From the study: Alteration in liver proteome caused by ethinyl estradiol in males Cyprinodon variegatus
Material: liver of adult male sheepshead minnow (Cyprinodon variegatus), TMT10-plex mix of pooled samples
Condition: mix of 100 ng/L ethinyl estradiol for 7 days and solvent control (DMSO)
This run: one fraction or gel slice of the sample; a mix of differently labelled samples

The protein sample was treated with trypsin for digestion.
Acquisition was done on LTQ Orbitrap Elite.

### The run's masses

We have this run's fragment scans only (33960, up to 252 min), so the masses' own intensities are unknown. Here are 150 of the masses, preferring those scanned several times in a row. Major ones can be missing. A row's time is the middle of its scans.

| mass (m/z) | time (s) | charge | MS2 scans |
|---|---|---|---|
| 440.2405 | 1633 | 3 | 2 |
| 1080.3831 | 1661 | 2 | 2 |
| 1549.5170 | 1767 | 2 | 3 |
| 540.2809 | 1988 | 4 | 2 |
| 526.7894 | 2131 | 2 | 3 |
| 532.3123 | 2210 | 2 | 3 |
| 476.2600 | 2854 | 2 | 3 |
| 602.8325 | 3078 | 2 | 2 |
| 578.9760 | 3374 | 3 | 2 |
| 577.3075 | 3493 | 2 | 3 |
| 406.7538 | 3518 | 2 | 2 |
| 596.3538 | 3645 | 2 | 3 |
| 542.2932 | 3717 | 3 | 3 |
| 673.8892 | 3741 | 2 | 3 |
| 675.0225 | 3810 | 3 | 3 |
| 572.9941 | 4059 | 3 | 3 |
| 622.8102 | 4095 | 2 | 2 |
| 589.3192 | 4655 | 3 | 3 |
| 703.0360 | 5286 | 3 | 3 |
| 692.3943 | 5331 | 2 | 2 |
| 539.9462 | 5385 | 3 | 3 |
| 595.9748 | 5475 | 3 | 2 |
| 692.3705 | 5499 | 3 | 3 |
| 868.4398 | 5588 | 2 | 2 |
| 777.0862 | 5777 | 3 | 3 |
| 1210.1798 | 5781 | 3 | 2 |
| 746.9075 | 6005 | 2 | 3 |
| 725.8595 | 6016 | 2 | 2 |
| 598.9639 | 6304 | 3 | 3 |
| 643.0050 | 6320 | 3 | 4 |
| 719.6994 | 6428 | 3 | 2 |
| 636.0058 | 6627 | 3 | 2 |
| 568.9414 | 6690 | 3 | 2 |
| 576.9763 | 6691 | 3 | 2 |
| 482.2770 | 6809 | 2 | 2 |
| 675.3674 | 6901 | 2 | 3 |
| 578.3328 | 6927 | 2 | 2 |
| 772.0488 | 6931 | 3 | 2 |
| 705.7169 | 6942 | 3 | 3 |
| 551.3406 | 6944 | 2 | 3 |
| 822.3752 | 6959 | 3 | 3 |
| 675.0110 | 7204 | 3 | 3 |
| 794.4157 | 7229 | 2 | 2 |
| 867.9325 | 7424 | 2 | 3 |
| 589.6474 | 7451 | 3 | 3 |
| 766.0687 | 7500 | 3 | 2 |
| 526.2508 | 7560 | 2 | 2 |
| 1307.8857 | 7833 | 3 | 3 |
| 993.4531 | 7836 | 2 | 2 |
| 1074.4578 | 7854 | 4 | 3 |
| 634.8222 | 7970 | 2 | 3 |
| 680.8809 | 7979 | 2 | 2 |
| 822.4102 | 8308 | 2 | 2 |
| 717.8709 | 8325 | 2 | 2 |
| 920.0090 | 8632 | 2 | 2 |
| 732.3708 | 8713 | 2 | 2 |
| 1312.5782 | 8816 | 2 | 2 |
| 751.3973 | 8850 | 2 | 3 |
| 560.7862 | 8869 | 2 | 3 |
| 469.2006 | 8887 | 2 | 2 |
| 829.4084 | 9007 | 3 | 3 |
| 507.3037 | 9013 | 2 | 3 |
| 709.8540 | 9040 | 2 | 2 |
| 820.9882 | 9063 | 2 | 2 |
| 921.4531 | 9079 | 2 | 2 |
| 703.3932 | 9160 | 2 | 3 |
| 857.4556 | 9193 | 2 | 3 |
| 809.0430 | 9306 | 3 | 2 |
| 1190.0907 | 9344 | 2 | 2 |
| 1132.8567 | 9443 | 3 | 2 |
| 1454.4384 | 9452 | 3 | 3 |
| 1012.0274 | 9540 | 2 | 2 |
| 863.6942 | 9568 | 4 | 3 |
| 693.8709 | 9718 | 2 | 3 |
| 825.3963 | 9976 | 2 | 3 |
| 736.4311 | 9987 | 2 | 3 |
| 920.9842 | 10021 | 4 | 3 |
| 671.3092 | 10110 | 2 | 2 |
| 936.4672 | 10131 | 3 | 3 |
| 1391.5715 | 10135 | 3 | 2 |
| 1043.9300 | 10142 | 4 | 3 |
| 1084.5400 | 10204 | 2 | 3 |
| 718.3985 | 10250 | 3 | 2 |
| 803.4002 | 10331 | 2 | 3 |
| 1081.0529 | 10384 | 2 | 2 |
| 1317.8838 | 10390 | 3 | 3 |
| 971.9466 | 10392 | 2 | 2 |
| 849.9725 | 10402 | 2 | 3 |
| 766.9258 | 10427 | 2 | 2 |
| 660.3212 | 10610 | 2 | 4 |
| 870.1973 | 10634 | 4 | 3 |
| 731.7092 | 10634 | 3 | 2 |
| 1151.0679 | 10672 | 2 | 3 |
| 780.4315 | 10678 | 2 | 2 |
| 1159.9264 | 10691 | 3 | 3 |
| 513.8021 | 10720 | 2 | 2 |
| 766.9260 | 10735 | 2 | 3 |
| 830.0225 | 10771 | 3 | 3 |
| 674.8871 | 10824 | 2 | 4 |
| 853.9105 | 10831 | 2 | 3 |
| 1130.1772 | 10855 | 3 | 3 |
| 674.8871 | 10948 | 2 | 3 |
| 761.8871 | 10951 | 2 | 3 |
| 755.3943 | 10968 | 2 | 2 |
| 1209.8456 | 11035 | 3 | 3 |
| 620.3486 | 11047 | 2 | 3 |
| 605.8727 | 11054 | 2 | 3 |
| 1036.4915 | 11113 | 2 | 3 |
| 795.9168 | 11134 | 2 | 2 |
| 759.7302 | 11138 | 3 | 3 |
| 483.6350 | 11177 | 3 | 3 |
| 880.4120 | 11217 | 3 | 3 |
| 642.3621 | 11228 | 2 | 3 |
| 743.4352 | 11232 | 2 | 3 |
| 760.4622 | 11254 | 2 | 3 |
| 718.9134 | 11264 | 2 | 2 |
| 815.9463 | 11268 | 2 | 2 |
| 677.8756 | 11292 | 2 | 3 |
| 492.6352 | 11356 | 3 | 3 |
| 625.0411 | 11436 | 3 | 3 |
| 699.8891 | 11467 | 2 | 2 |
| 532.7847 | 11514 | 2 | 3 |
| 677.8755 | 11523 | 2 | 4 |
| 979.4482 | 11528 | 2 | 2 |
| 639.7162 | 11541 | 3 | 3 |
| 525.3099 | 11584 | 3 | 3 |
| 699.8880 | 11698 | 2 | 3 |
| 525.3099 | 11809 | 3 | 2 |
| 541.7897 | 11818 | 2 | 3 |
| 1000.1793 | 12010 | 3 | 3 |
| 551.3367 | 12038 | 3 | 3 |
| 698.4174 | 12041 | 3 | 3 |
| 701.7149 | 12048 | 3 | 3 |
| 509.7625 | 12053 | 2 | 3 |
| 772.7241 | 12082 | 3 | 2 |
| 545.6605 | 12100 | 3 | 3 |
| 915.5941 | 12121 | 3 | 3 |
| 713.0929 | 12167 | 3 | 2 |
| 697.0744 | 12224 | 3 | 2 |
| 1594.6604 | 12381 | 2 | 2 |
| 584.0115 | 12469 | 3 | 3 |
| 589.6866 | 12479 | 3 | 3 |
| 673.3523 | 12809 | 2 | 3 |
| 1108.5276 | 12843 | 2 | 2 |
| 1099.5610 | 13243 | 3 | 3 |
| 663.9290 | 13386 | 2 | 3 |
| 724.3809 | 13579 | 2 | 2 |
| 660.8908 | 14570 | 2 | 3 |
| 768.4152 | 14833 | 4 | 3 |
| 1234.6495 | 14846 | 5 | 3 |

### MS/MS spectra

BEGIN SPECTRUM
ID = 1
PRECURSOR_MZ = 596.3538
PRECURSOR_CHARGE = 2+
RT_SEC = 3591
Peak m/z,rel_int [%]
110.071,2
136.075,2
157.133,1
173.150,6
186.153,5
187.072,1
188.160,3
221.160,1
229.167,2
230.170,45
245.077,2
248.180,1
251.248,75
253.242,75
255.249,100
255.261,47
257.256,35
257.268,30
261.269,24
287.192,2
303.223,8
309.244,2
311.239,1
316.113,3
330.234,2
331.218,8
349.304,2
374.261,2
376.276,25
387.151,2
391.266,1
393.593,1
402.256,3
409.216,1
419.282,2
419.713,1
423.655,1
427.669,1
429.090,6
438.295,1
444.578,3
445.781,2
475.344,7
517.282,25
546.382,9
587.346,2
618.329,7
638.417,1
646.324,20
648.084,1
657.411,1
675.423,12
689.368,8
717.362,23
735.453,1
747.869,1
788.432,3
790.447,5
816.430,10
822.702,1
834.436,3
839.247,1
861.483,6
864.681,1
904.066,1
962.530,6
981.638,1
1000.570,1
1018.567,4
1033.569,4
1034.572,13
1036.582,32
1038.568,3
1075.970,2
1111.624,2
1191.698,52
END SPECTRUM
Explained peaks:
m/z 230.170: whole tag
m/z 303.223: a1
m/z 316.113: internal ADE
m/z 331.218: b1
m/z 374.261: a2
m/z 376.276: y1
m/z 387.151: internal ADEA
m/z 402.256: b2
m/z 475.344: y2
m/z 517.282: b3
m/z 546.382: y3
m/z 587.346: prec-H2O^2
m/z 618.329: a4
m/z 646.324: b4
m/z 657.411: y4-H2O
m/z 675.423: y4
m/z 689.368: a5
m/z 717.362: b5
m/z 788.432: a6
m/z 790.447: y5
m/z 816.430: b6
m/z 861.483: y6
m/z 1191.698: prec
Candidates, best first:
1. (+229.16)-TADEAVK(+229.16), firm, 99%
Source protein: Propionyl-CoA carboxylase alpha chain, mitochondrial (A0A3Q2E016)

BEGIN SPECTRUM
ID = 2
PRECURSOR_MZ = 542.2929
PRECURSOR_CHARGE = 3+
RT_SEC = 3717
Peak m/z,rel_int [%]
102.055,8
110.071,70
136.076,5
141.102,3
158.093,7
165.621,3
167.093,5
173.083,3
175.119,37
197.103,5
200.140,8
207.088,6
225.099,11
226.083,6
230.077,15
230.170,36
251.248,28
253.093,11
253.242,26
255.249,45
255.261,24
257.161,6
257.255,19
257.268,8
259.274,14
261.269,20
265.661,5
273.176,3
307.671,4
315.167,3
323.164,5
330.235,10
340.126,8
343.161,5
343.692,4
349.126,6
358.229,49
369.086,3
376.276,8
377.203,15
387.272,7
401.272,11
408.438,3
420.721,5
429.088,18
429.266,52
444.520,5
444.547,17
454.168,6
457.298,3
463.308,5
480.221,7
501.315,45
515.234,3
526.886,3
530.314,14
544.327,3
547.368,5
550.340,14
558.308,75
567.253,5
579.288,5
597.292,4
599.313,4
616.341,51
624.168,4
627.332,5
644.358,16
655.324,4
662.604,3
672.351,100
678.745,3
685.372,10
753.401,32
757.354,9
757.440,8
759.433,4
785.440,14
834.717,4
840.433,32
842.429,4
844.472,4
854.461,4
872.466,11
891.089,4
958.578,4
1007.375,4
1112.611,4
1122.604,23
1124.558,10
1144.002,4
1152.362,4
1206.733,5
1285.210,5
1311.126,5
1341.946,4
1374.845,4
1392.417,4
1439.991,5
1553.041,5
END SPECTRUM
Explained peaks:
m/z 102.055: immonium E
m/z 110.071: immonium H
m/z 158.093: y1-NH3
m/z 175.119: y1
m/z 197.103: internal SH-CO
m/z 207.088: internal SH-H2O
m/z 225.099: internal SH
m/z 230.077: internal DN
m/z 230.170: whole tag
m/z 253.093: internal HD
m/z 257.161: y2-NH3
m/z 315.167: internal NLS
m/z 330.235: a1
m/z 340.126: internal SHD
m/z 343.161: internal DNL
m/z 358.229: b1
m/z 377.203: y6^2
m/z 387.272: y3
m/z 401.272: a2
m/z 420.721: y7^2
m/z 429.266: b2
m/z 454.168: internal SHDN
m/z 480.221: internal HDNL
m/z 501.315: y4
m/z 530.314: a3
m/z 558.308: b3
m/z 599.313: y5-NH3
m/z 616.341: y5
m/z 644.358: a4
m/z 655.324: b4-NH3
m/z 672.351: b4
m/z 753.401: y6
m/z 757.440: a5
m/z 785.440: b5
m/z 840.433: y7
m/z 844.472: a6
m/z 854.461: b6-H2O
m/z 872.466: b6
m/z 1124.558: b8
Candidates, best first:
1. (+229.16)-QAENLSHDNLVR, firm, 99%
Source protein: Direct IAP-binding protein with low pI (A0A3Q2CVS6)

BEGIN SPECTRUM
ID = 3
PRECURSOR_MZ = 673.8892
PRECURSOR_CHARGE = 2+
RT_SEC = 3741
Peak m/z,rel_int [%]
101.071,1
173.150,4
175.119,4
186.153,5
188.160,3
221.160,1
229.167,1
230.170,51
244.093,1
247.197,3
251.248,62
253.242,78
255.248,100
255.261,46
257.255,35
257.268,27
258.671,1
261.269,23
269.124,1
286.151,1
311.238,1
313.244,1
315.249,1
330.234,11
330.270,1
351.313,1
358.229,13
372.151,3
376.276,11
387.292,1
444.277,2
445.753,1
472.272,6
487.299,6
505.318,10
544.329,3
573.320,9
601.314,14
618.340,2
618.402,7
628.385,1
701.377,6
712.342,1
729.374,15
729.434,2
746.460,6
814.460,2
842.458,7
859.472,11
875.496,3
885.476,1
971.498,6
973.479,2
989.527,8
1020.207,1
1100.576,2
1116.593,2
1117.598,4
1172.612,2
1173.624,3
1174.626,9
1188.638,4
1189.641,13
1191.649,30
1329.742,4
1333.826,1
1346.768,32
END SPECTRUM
Explained peaks:
m/z 101.071: immonium Q
m/z 230.170: whole tag
m/z 330.234: a1
m/z 358.229: b1
m/z 376.276: y1
m/z 444.277: a2
m/z 472.272: b2
m/z 505.318: y2
m/z 573.320: a3
m/z 601.314: b3
m/z 618.402: y3
m/z 701.377: a4
m/z 712.342: b4-NH3
m/z 729.374: b4
m/z 729.434: y4-NH3
m/z 746.460: y4
m/z 814.460: a5
m/z 842.458: b5
m/z 875.496: y5
m/z 971.498: b6
m/z 1346.768: prec
Candidates, best first:
1. (+229.16)-QNEQLEK(+229.16), firm, 99%
Source protein: Clathrin light chain (A0A3Q2G3M1)

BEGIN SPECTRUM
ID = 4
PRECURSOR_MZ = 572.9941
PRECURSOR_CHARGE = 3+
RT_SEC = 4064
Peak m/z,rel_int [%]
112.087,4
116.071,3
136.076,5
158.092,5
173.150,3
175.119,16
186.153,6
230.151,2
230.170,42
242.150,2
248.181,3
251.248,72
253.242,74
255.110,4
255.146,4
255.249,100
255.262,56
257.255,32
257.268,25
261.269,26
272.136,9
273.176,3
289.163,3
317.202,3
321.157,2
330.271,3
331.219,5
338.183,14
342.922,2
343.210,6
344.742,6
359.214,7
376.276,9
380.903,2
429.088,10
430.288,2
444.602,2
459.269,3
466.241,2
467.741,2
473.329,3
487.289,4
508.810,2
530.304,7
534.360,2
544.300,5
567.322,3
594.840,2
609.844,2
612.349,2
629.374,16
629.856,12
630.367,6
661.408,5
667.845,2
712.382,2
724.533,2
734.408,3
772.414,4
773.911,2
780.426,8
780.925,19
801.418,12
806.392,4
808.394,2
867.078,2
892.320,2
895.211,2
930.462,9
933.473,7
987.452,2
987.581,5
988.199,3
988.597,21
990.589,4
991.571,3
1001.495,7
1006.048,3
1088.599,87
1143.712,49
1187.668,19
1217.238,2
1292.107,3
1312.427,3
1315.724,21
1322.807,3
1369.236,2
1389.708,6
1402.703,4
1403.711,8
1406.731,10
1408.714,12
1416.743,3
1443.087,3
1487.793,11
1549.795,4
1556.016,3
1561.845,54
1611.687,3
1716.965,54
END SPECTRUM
Explained peaks:
m/z 112.087: immonium R-NH3
m/z 158.092: y1-NH3
m/z 175.119: y1
m/z 230.170: whole tag
m/z 242.150: internal AGL
m/z 272.136: y2-NH3
m/z 289.163: y2
m/z 331.219: a1
m/z 359.214: b1
m/z 459.269: y4
m/z 487.289: b5^2
m/z 530.304: y5
m/z 567.322: prec-NH3^3
m/z 612.349: y6-NH3
m/z 629.374: y6
m/z 629.856: b8^2
m/z 801.418: y8
m/z 930.462: y9
m/z 1001.495: y10
m/z 1088.599: b6
m/z 1187.668: b7
m/z 1315.724: b9
m/z 1716.965: prec
Candidates, best first:
1. (+229.16)-EK(+229.16)AEGDVAGLNR, firm, 99%
Source protein: Tropomyosin 4a (A0A3Q2C9B2)

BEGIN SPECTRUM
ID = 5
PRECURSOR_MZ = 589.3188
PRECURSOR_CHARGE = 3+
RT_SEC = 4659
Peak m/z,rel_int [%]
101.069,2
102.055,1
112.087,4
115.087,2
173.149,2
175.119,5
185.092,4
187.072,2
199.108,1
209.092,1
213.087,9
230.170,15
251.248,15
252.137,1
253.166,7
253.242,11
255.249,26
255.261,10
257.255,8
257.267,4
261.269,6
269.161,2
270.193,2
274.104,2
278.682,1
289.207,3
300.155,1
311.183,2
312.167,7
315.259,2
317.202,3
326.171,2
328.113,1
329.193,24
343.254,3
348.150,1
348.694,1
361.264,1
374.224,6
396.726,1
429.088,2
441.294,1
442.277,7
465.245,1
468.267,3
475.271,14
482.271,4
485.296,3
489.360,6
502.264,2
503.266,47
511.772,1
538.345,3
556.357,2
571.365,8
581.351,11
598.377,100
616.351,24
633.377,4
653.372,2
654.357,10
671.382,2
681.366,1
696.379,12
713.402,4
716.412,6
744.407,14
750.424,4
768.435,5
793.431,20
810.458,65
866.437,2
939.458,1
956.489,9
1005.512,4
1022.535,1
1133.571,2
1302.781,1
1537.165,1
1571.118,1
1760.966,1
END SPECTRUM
Explained peaks:
m/z 101.069: immonium Q
m/z 102.055: immonium E
m/z 112.087: immonium R-NH3
m/z 175.119: y1
m/z 185.092: internal PD-CO
m/z 187.072: internal GE
m/z 213.087: internal PD
m/z 230.170: whole tag
m/z 270.193: internal LR
m/z 289.207: a1
m/z 300.155: internal GEL
m/z 311.183: y3-H2O
m/z 312.167: y3-NH3
m/z 317.202: b1
m/z 326.171: internal PDL
m/z 328.113: internal DPD
m/z 329.193: y3
m/z 348.694: y6-NH3^2
m/z 374.224: b2
m/z 396.726: y7-H2O^2
m/z 468.267: y4-NH3
m/z 475.271: a3
m/z 482.271: internal PDLR
m/z 485.296: y4
m/z 503.266: b3
m/z 511.772: y9^2
m/z 581.351: y5-NH3
m/z 598.377: y5
m/z 616.351: b4
m/z 696.379: y6-NH3
m/z 713.402: y6
m/z 716.412: a5
m/z 744.407: b5
m/z 793.431: y7-NH3
m/z 810.458: y7
m/z 939.458: b7-NH3
m/z 956.489: b7
m/z 1005.512: y9-NH3
m/z 1022.535: y9
m/z 1133.571: y10-NH3
Candidates, best first:
1. (+229.16)-SGELQPDPDLRPGR, firm, 99%
Source protein: D-amino-acid oxidase (A0A3Q2DJQ6)

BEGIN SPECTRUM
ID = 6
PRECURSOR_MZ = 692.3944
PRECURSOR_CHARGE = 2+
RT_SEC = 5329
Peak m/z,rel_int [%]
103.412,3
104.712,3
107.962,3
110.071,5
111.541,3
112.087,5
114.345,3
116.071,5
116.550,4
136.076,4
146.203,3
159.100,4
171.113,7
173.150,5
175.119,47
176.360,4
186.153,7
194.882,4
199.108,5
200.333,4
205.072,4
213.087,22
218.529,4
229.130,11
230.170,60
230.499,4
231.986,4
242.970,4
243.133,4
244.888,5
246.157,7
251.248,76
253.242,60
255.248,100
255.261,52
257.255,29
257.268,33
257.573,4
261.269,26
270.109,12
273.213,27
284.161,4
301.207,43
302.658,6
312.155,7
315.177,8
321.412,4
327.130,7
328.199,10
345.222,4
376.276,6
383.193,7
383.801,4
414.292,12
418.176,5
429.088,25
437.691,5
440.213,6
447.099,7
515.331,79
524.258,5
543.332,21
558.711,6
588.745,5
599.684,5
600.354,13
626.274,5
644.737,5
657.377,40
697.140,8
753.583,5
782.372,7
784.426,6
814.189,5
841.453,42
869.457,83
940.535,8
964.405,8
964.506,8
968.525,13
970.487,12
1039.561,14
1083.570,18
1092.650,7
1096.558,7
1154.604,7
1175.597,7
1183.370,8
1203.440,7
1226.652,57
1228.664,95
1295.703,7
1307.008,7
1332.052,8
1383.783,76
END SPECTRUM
Explained peaks:
m/z 112.087: immonium R-NH3
m/z 175.119: y1
m/z 229.130: y2-NH3
m/z 230.170: whole tag
m/z 246.157: y2
m/z 270.109: internal GPD
m/z 273.213: a1
m/z 301.207: b1
m/z 312.155: internal PDV
m/z 327.130: internal GGPD
m/z 328.199: y3-NH3
m/z 345.222: y3
m/z 383.193: internal PDVA
m/z 414.292: b2
m/z 515.331: y5
m/z 543.332: b3
m/z 600.354: b4
m/z 657.377: b5
m/z 784.426: y8
m/z 841.453: y9
m/z 869.457: b7
m/z 940.535: a8
m/z 968.525: b8
m/z 970.487: y10
m/z 1039.561: b9
m/z 1083.570: y11
m/z 1383.783: prec
Candidates, best first:
1. (+229.16)-ALEGGPDVAVAR, firm, 99%
Source protein: Cytochrome c oxidase assembly factor 7 (A0A3Q2DF89)

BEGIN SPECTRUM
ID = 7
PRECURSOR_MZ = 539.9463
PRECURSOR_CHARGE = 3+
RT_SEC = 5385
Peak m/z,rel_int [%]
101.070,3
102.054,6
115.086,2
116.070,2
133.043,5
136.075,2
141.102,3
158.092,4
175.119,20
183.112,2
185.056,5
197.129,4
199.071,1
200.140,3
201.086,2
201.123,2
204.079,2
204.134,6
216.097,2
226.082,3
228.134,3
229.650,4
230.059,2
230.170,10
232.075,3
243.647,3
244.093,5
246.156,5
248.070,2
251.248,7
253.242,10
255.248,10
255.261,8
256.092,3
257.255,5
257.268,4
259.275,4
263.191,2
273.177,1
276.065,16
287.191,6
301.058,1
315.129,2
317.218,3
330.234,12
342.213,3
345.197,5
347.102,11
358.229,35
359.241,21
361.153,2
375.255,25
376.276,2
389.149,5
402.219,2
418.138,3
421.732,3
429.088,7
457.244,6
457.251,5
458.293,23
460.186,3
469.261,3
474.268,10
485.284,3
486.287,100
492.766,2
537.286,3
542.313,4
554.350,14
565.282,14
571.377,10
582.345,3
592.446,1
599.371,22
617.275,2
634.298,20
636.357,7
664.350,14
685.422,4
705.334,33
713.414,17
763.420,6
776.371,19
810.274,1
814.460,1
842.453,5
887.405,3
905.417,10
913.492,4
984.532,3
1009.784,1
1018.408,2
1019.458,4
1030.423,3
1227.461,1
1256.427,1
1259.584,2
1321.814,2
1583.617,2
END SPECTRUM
Explained peaks:
m/z 101.070: immonium Q
m/z 102.054: immonium E
m/z 133.043: immonium C(cam)
m/z 158.092: y1-NH3
m/z 175.119: y1
m/z 200.140: internal IN-CO
m/z 201.086: internal EA
m/z 204.079: internal AC(+57.02)-CO
m/z 216.097: internal NE-CO
m/z 226.082: internal NE-H2O
m/z 228.134: internal IN
m/z 230.170: whole tag
m/z 232.075: internal AC(+57.02)
m/z 244.093: internal NE
m/z 246.156: y2
m/z 248.070: internal C(+57.02)D-CO
m/z 276.065: internal C(+57.02)D
m/z 287.191: b1
m/z 315.129: internal NEA
m/z 330.234: a2
m/z 342.213: y3-NH3
m/z 347.102: internal AC(+57.02)D
m/z 358.229: b2
m/z 359.241: y3
m/z 389.149: internal C(+57.02)DL
m/z 418.138: internal AAC(+57.02)D
m/z 457.244: y4-NH3
m/z 458.293: a3
m/z 460.186: internal AC(+57.02)DL
m/z 469.261: b3-NH3
m/z 474.268: y4
m/z 486.287: b3
m/z 571.377: a4
m/z 582.345: b4-NH3
m/z 599.371: b4
m/z 617.275: y5-NH3
m/z 634.298: y5
m/z 685.422: a5
m/z 705.334: y6
m/z 713.414: b5
m/z 776.371: y7
m/z 814.460: a6
m/z 842.453: b6
m/z 887.405: y8-H2O
m/z 905.417: y8
m/z 913.492: b7
m/z 984.532: b8
m/z 1019.458: y9
m/z 1259.584: b10
Candidates, best first:
1. (+229.16)-GAQINEAAC(+57.02)DLAR, firm, 99%
Source protein: Betaine--homocysteine S-methyltransferase 1-like (A0A3Q2CUE2)

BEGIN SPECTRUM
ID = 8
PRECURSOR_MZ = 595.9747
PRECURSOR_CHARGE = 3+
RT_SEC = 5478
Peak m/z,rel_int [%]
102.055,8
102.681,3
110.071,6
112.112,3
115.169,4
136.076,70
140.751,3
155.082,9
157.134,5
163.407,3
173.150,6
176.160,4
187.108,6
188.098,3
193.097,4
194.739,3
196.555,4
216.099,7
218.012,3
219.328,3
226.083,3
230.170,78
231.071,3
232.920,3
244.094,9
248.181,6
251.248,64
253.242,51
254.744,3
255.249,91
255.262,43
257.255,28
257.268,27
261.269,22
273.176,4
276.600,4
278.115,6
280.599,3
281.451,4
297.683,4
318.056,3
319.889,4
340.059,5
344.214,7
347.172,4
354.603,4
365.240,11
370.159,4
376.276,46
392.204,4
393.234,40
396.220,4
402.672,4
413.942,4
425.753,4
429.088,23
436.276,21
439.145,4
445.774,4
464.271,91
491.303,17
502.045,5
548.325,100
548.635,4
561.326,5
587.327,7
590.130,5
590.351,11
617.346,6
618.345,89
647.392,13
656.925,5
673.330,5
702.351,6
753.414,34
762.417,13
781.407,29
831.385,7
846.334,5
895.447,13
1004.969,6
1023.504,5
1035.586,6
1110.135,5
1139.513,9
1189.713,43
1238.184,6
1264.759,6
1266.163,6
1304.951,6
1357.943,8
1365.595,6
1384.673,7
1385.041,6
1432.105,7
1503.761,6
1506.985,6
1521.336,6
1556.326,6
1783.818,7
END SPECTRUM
Explained peaks:
m/z 102.055: immonium E
m/z 136.076: immonium Y
m/z 230.170: whole tag
m/z 365.240: a1
m/z 376.276: y1
m/z 393.234: b1
m/z 436.276: a2
m/z 464.271: b2
m/z 491.303: y2
m/z 548.325: y3
m/z 561.326: b3
m/z 590.351: a4
m/z 618.345: b4
m/z 647.392: y4
m/z 753.414: a5
m/z 762.417: y5
m/z 781.407: b5
m/z 895.447: b6
m/z 1139.513: b8
Candidates, best first:
1. (+229.16)-YAPGYNEDVGDK(+229.16), firm, 99%
Source protein: NADH dehydrogenase [ubiquinone] 1 alpha subcomplex subunit 10, mitochondrial (A0A3Q2E5M2)

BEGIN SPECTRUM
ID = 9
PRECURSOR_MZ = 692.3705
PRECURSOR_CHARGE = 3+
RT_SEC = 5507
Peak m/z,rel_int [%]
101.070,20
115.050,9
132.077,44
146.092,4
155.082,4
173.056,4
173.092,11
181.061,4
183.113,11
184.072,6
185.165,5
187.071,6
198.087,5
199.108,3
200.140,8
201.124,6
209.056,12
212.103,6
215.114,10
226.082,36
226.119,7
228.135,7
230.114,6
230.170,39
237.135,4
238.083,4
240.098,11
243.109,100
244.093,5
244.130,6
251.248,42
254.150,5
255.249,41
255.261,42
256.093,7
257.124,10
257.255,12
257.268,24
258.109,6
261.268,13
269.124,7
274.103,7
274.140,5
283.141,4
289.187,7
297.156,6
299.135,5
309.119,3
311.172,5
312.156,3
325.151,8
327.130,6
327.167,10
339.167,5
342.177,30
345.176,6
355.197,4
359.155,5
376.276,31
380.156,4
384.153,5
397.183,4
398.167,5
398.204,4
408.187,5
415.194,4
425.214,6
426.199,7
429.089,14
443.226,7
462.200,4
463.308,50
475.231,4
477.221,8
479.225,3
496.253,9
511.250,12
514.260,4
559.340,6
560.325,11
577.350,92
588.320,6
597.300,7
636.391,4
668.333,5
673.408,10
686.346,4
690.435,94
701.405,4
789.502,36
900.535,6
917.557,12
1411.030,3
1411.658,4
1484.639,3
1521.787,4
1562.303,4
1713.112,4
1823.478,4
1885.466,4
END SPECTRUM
Explained peaks:
m/z 101.070: immonium Q
m/z 155.082: internal TA-H2O
m/z 173.056: internal DG
m/z 173.092: internal TA
m/z 183.113: internal VT-H2O
m/z 187.071: internal AD
m/z 200.140: internal QV-CO
m/z 201.124: internal VT
m/z 212.103: internal TQ-H2O
m/z 215.114: a2
m/z 226.082: b2-NH3
m/z 226.119: internal ATA-H2O
m/z 228.135: internal QV
m/z 230.114: internal TQ
m/z 230.170: whole tag
m/z 243.109: b2
m/z 244.093: internal ADG
m/z 244.130: internal ATA
m/z 256.093: internal DGT-H2O
m/z 257.124: internal QQ
m/z 258.109: internal AAD
m/z 274.103: internal DGT
m/z 274.140: internal TAT
m/z 325.151: b3-NH3
m/z 342.177: b3
m/z 345.176: internal TATA
m/z 359.155: internal TAAD
m/z 376.276: y1
m/z 415.194: internal GTQQ
m/z 425.214: b4-H2O
m/z 426.199: b4-NH3
m/z 443.226: b4
m/z 463.308: y2
m/z 496.253: b5-H2O
m/z 514.260: b5
m/z 559.340: y3-H2O
m/z 560.325: y3-NH3
m/z 577.350: y3
m/z 597.300: b6-H2O
m/z 668.333: b7-H2O
m/z 673.408: y4-NH3
m/z 686.346: b7
m/z 690.435: y4
m/z 789.502: y5
m/z 900.535: y6-NH3
m/z 917.557: y6
Candidates, best first:
1. NQVTATAADGTQQVINSK(+229.16), firm, 99%
Source protein: Dihydrolipoyl dehydrogenase (A0A3Q2GGT5)

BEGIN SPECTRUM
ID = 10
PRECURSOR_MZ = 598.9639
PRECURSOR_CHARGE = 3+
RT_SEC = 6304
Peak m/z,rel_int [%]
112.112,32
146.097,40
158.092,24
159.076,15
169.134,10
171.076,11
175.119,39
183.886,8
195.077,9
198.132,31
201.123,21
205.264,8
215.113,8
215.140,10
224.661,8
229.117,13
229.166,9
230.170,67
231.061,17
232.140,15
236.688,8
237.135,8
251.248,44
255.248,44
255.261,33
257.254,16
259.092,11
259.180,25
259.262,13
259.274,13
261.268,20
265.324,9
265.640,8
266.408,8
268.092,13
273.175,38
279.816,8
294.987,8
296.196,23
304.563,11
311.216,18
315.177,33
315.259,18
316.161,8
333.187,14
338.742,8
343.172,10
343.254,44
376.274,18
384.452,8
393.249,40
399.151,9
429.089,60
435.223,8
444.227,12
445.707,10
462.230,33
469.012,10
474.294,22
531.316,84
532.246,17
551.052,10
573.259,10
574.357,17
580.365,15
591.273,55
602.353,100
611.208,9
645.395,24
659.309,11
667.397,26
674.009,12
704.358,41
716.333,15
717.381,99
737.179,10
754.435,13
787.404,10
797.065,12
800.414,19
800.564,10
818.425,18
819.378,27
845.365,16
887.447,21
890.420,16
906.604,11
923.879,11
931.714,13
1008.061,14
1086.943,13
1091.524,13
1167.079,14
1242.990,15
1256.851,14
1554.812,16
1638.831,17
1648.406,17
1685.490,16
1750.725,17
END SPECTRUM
Explained peaks:
m/z 158.092: y1-NH3
m/z 175.119: y1
m/z 215.113: y2-NH3
m/z 230.170: whole tag
m/z 232.140: y2
m/z 315.177: y3-H2O
m/z 315.259: a1
m/z 316.161: y3-NH3
m/z 333.187: y3
m/z 343.254: b1
m/z 462.230: y4
m/z 474.294: b2
m/z 531.316: b3
m/z 573.259: y5-H2O
m/z 574.357: a4
m/z 591.273: y5
m/z 602.353: b4
m/z 704.358: y6
m/z 717.381: b5
m/z 800.414: b6-H2O
m/z 818.425: b6
m/z 819.378: y7
m/z 887.447: b7-H2O
m/z 890.420: y8
m/z 1091.524: b9
Candidates, best first:
1. (+229.16)-IMGADTSADLEETGR, firm, 99%
Source protein: ATP synthase subunit alpha (A0A3Q2G3Z7)

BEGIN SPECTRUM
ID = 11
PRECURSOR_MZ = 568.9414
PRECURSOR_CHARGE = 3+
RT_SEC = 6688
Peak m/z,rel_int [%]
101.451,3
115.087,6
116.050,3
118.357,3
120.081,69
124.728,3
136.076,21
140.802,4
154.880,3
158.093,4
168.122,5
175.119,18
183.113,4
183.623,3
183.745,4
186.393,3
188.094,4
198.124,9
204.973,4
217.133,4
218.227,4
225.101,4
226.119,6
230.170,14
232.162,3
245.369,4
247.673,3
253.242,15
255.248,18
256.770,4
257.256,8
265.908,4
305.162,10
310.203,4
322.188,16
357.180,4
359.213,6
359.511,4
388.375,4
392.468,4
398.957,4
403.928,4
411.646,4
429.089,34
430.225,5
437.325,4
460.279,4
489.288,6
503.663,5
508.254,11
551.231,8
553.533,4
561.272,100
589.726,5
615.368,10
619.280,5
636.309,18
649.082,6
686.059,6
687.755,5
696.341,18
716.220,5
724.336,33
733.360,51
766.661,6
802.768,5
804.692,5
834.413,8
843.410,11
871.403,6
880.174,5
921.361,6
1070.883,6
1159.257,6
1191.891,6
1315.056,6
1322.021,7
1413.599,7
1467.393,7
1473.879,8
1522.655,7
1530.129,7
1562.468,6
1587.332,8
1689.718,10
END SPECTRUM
Explained peaks:
m/z 120.081: immonium F
m/z 136.076: immonium Y
m/z 158.093: y1-NH3
m/z 175.119: y1
m/z 226.119: y3^2
m/z 230.170: whole tag
m/z 305.162: y2-NH3
m/z 322.188: y2
m/z 359.213: b1
m/z 508.254: y4
m/z 561.272: b3
m/z 619.280: y5-NH3
m/z 636.309: y5
m/z 696.341: a4
m/z 724.336: b4
m/z 733.360: y6
m/z 834.413: y7
m/z 843.410: a5
m/z 871.403: b5
Candidates, best first:
1. (+229.16)-ESDYFTPQGEFR, firm, 99%
Source protein: Dolichyl-diphosphooligosaccharide--protein glycosyltransferase subunit STT3B (A0A3Q2G7D5)

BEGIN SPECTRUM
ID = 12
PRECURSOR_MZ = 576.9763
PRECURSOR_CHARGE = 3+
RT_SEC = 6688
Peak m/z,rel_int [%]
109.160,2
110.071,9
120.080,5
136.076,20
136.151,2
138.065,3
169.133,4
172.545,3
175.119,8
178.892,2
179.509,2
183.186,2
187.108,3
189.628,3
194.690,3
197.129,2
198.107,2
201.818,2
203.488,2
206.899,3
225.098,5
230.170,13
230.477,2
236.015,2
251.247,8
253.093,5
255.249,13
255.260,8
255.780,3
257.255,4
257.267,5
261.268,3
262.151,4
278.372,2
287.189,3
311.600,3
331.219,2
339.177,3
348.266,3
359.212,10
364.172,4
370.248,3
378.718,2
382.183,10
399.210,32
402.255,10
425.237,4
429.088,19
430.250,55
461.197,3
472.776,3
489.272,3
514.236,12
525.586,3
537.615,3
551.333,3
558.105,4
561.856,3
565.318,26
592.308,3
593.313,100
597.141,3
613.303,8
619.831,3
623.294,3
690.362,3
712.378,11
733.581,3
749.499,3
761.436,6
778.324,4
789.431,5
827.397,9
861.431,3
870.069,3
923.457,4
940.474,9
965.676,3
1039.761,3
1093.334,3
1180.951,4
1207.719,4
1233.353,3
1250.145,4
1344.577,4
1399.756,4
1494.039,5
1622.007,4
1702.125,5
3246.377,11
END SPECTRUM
Explained peaks:
m/z 110.071: immonium H
m/z 136.076: immonium Y
m/z 169.133: internal PV-CO
m/z 175.119: y1
m/z 197.129: internal PV
m/z 225.098: internal HS
m/z 230.170: whole tag
m/z 253.093: internal DH
m/z 262.151: y2
m/z 331.219: a1
m/z 359.212: b1
m/z 382.183: y3-NH3
m/z 399.210: y3
m/z 402.255: a2
m/z 425.237: internal PVLD
m/z 430.250: b2
m/z 514.236: y4
m/z 565.318: a3
m/z 593.313: b3
m/z 613.303: y5
m/z 690.362: b4
m/z 712.378: y6
m/z 761.436: a5
m/z 789.431: b5
m/z 827.397: y7
m/z 923.457: y8-NH3
m/z 940.474: y8
Candidates, best first:
1. (+229.16)-EAYPVLDVVDHSR, firm, 99%
Source protein: Haloacid dehalogenase-like hydrolase domain-containing 5 (A0A3Q2CB50)

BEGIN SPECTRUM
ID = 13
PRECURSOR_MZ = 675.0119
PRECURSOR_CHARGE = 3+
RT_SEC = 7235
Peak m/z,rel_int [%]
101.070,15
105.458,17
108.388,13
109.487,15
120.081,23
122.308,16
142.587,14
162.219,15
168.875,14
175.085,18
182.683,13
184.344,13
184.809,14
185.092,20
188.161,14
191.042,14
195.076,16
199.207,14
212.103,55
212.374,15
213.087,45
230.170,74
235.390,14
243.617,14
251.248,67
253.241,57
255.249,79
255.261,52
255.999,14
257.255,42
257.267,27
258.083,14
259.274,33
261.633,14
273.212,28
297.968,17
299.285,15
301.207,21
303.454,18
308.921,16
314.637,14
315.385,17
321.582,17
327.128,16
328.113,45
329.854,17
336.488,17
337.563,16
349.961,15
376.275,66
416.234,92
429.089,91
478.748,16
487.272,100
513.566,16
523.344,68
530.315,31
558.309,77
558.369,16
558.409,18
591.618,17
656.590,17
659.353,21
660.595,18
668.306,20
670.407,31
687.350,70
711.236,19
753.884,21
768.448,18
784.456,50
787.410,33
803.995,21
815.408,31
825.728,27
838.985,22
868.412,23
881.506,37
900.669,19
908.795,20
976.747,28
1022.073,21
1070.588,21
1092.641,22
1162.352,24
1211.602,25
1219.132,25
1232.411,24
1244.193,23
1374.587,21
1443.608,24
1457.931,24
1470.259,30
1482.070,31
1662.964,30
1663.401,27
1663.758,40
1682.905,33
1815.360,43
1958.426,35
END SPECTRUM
Explained peaks:
m/z 101.070: immonium Q
m/z 120.081: immonium F
m/z 230.170: whole tag
m/z 273.212: a1
m/z 301.207: b1
m/z 327.128: internal DPN
m/z 328.113: internal PDD
m/z 376.275: y1
m/z 416.234: b2
m/z 487.272: b3
m/z 523.344: y2
m/z 530.315: a4
m/z 558.309: b4
m/z 659.353: a5
m/z 670.407: y3
m/z 687.350: b5
m/z 784.456: y4
m/z 787.410: a6
m/z 815.408: b6
m/z 881.506: y5
Candidates, best first:
1. (+229.16)-ADAAEQPDDPNFFK(+229.16), firm, 99%
Source protein: Glutamate dehydrogenase (A0A3Q2DEG7)

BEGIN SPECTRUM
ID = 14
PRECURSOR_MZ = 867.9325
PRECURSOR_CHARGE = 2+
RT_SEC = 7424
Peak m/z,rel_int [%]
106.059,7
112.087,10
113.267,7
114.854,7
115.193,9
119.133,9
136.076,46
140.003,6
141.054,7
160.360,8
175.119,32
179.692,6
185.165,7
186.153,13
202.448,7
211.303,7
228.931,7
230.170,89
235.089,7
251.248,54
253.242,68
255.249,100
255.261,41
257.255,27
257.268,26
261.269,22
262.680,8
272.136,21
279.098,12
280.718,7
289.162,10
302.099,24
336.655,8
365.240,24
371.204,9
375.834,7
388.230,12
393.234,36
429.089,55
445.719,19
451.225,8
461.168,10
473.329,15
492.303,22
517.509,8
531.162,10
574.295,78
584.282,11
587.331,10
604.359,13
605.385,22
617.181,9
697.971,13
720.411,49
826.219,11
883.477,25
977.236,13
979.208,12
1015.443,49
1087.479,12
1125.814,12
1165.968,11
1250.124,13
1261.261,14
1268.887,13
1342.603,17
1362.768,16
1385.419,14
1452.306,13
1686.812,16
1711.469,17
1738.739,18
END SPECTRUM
Explained peaks:
m/z 112.087: immonium R-NH3
m/z 136.076: immonium Y
m/z 175.119: y1
m/z 230.170: whole tag
m/z 272.136: y2-NH3
m/z 289.162: y2
m/z 302.099: internal DGE
m/z 336.655: y6-NH3^2
m/z 365.240: a1
m/z 371.204: y3-NH3
m/z 388.230: y3
m/z 393.234: b1
m/z 492.303: b2
m/z 574.295: y5
m/z 605.385: b3
m/z 720.411: b4
m/z 883.477: b5
m/z 1015.443: y8
Candidates, best first:
1. (+229.16)-YVIDYYDGEVNR, firm, 99%
Source protein: Holocytochrome c-type synthase (A0A3Q2DLV7)

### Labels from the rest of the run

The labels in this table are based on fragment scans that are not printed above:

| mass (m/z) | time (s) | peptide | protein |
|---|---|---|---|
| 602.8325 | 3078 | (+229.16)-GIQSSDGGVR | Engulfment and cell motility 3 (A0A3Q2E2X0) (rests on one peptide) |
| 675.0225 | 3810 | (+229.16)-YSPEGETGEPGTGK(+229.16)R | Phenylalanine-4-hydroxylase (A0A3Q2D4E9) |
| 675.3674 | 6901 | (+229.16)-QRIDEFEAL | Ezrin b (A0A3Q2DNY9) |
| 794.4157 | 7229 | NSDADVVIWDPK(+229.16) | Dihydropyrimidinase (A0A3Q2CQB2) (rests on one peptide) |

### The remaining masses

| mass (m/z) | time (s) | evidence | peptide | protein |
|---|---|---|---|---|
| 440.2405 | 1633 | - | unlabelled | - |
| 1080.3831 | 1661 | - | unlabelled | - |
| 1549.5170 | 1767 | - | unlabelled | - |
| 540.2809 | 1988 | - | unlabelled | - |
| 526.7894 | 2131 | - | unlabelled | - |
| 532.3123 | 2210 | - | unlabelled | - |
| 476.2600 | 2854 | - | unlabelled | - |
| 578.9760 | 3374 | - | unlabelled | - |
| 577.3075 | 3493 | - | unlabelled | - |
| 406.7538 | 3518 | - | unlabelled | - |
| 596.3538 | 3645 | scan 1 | (+229.16)-TADEAVK(+229.16) | Propionyl-CoA carboxylase alpha chain, mitochondrial (A0A3Q2E016) |
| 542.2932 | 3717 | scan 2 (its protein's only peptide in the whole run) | (+229.16)-QAENLSHDNLVR | Direct IAP-binding protein with low pI (A0A3Q2CVS6) (rests on one peptide) |
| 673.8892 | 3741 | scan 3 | (+229.16)-QNEQLEK(+229.16) | Clathrin light chain (A0A3Q2G3M1) |
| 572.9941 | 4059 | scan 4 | (+229.16)-EK(+229.16)AEGDVAGLNR | Tropomyosin 4a (A0A3Q2C9B2) |
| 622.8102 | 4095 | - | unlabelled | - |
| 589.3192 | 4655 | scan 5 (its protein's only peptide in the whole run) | (+229.16)-SGELQPDPDLRPGR | D-amino-acid oxidase (A0A3Q2DJQ6) (rests on one peptide) |
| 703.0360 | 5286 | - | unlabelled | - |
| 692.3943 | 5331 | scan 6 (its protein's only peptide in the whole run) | (+229.16)-ALEGGPDVAVAR | Cytochrome c oxidase assembly factor 7 (A0A3Q2DF89) (rests on one peptide) |
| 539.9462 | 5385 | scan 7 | (+229.16)-GAQINEAAC(+57.02)DLAR | Betaine--homocysteine S-methyltransferase 1-like (A0A3Q2CUE2) |
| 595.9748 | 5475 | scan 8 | (+229.16)-YAPGYNEDVGDK(+229.16) | NADH dehydrogenase [ubiquinone] 1 alpha subcomplex subunit 10, mitochondrial (A0A3Q2E5M2) |
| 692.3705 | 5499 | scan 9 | NQVTATAADGTQQVINSK(+229.16) | Dihydrolipoyl dehydrogenase (A0A3Q2GGT5) |
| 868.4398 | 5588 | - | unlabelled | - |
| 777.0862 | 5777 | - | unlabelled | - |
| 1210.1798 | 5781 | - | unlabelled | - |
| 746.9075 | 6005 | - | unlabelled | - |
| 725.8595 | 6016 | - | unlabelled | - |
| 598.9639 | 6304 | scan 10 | (+229.16)-IMGADTSADLEETGR | ATP synthase subunit alpha (A0A3Q2G3Z7) |
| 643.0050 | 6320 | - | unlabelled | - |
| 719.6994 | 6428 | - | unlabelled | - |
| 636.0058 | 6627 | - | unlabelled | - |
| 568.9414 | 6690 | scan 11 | (+229.16)-ESDYFTPQGEFR | Dolichyl-diphosphooligosaccharide--protein glycosyltransferase subunit STT3B (A0A3Q2G7D5) |
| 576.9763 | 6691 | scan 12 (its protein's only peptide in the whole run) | (+229.16)-EAYPVLDVVDHSR | Haloacid dehalogenase-like hydrolase domain-containing 5 (A0A3Q2CB50) (rests on one peptide) |
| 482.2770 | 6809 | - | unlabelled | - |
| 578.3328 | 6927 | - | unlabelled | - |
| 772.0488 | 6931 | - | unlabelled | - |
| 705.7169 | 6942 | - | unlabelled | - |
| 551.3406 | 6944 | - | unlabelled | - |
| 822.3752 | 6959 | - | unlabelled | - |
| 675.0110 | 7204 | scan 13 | (+229.16)-ADAAEQPDDPNFFK(+229.16) | Glutamate dehydrogenase (A0A3Q2DEG7) |
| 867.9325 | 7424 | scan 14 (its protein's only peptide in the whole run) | (+229.16)-YVIDYYDGEVNR | Holocytochrome c-type synthase (A0A3Q2DLV7) (rests on one peptide) |
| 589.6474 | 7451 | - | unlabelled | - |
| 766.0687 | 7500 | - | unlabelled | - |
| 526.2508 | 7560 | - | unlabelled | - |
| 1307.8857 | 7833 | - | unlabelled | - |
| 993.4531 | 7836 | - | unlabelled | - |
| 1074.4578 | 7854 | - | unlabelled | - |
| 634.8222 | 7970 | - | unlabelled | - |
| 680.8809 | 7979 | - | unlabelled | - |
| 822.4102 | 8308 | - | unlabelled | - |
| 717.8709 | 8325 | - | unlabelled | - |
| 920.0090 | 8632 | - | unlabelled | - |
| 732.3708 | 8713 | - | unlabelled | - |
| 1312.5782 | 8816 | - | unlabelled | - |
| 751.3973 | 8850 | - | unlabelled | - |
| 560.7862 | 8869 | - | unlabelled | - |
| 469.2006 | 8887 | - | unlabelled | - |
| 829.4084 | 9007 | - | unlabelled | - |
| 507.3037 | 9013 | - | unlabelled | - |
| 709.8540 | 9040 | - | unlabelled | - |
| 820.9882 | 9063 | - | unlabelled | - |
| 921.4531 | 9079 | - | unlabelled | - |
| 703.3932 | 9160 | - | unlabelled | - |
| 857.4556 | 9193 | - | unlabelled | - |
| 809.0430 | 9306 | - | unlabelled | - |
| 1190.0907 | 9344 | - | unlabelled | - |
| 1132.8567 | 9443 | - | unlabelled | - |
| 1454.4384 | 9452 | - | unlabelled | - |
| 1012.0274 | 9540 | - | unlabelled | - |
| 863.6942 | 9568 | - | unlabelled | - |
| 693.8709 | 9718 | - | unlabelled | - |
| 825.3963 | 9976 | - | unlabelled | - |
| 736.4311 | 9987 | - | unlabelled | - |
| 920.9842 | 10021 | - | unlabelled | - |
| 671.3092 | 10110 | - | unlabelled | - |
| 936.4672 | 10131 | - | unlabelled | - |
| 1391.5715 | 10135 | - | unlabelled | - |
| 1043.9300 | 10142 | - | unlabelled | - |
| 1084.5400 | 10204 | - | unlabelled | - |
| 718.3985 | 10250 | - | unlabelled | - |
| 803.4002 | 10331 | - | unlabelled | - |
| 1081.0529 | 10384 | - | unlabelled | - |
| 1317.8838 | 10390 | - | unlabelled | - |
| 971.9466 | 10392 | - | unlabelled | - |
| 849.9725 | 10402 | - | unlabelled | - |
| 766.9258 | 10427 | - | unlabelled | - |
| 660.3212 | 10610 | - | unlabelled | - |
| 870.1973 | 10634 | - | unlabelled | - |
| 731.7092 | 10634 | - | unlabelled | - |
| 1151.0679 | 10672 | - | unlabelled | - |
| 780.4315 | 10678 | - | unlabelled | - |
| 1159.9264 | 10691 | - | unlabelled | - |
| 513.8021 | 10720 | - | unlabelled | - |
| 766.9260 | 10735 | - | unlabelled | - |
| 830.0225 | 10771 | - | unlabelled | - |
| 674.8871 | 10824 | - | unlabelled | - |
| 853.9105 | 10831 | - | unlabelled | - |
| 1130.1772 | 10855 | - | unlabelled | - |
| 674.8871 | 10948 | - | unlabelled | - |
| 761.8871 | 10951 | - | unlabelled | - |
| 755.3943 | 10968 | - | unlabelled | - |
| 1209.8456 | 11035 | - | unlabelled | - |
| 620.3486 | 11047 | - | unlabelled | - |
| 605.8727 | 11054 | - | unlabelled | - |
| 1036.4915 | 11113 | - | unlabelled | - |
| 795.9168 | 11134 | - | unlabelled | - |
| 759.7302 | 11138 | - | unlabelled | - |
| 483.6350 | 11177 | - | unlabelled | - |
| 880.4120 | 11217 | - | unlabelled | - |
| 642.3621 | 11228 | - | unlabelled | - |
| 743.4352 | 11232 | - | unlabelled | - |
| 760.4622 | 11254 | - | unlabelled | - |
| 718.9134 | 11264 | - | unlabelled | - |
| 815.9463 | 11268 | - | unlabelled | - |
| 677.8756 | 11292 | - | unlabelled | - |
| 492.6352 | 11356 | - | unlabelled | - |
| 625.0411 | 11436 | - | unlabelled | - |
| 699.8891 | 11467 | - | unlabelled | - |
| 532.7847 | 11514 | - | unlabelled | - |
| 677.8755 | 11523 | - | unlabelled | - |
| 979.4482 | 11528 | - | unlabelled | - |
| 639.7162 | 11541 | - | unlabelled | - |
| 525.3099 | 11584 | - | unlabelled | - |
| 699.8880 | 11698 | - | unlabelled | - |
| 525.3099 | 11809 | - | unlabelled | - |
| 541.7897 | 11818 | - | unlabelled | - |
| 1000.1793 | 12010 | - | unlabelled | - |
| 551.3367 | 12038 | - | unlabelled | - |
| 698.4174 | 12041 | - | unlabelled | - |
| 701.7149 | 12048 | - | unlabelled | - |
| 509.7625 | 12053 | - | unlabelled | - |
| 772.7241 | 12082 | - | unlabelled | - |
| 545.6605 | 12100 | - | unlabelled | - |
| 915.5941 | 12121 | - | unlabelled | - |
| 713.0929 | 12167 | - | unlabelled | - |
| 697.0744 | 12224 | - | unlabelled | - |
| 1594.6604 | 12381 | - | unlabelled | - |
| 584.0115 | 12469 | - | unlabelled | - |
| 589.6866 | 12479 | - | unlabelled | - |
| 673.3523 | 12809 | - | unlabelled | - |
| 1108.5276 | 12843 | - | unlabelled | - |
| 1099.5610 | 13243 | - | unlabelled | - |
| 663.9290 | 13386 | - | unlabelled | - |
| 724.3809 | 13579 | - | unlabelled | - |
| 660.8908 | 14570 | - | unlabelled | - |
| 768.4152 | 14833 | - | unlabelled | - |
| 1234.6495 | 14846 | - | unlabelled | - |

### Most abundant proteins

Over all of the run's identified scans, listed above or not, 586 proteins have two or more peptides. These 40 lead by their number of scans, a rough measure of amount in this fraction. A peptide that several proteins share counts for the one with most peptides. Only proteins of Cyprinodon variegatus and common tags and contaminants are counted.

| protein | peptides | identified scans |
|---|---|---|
| Fructose-bisphosphate aldolase (A0A3Q2GRH8) | 16 | 26 |
| Ribosome binding protein 1a (A0A3Q2ECP7) | 14 | 22 |
| Keratin 8 (A0A3Q2DAH1) | 15 | 20 |
| Apolipoprotein A-Ib (A0A3Q2D4Y7) | 12 | 20 |
| Glutamate dehydrogenase (A0A3Q2DEG7) | 10 | 19 |
| Betaine--homocysteine S-methyltransferase 1-like (A0A3Q2CUE2) | 12 | 18 |
| Actin gamma 1 (ACTG1, A0A3Q2CCN4) | 9 | 18 |
| Fatty acid-binding protein, liver-type (A0A3Q2GN34) | 9 | 18 |
| Eukaryotic translation elongation factor 2 (A0A3Q2CGD0) | 9 | 17 |
| Pyruvate carboxylase (A0A3Q2FYH2) | 11 | 15 |
| Complement C3-like (A0A3Q2EAS2) | 10 | 15 |
| Multifunctional fusion protein (A0A3Q2EDG7) | 9 | 15 |
| ATP synthase subunit alpha (A0A3Q2G3Z7) | 10 | 14 |
| Phenylalanine-4-hydroxylase (A0A3Q2D4E9) | 8 | 14 |
| Glutathione S-transferase rho (A0A3Q2E7J5) | 10 | 13 |
| Collagen, type I, alpha 2 (A0A3Q2FX51) | 9 | 13 |
| Protein disulfide-isomerase (A0A3Q2CL87) | 8 | 13 |
| Methylmalonate-semialdehyde/malonate-semialdehyde dehydrogenase [acylating], mitochondrial (A0A3Q2EJU0) | 7 | 13 |
| Superoxide dismutase [Cu-Zn] (A0A3Q2EED7) | 4 | 13 |
| Collagen, type I, alpha 1a (A0A3Q2CSU4) | 9 | 12 |
| Vigilin (A0A3Q2GMX5) | 9 | 12 |
| Keratin, type I cytoskeletal 10 (KRT10, P13645, Homo sapiens), a common contaminant | 8 | 12 |
| Keratin 18a, tandem duplicate 1 (A0A3Q2DAG1) | 8 | 12 |
| Regucalcin (A0A3Q2DD71) | 2 | 12 |
| Keratin, type I cytoskeletal 9 (KRT9, P35527, Homo sapiens), a common contaminant | 9 | 11 |
| Si:ch211-156l18.7 (A0A3Q2EF51) | 9 | 11 |
| Keratin, type II cytoskeletal 1 (KRT1, P04264, Homo sapiens), a common contaminant | 6 | 11 |
| Heat shock protein 90, alpha (cytosolic), class B member 1 (A0A3Q2DPU2) | 6 | 11 |
| Elongation factor 1-alpha (A0A3Q2DBM8) | 5 | 11 |
| Hemoglobin subunit alpha-A (A0A3Q2D3G2) | 4 | 11 |
| Staphylococcal nuclease domain-containing protein (A0A3Q2CS05) | 8 | 10 |
| Plasminogen (A0A3Q2D697) | 8 | 10 |
| Dimethylglycine dehydrogenase, mitochondrial (A0A3Q2CYX2) | 7 | 10 |
| Cold inducible RNA binding protein a (A0A3Q2DRW2) | 7 | 10 |
| Dolichyl-diphosphooligosaccharide--protein glycosyltransferase subunit 1 (A0A3Q2GGC5) | 6 | 10 |
| Triosephosphate isomerase (A0A3Q2DJX4) | 6 | 10 |
| Protein disulfide-isomerase (A0A3Q2DYC6) | 8 | 9 |
| Plectin b (A0A3Q2CZF4) | 7 | 9 |
| Endoplasmin (A0A3Q2FP25) | 7 | 9 |
| Catalase (A0A3Q2EEA2) | 7 | 9 |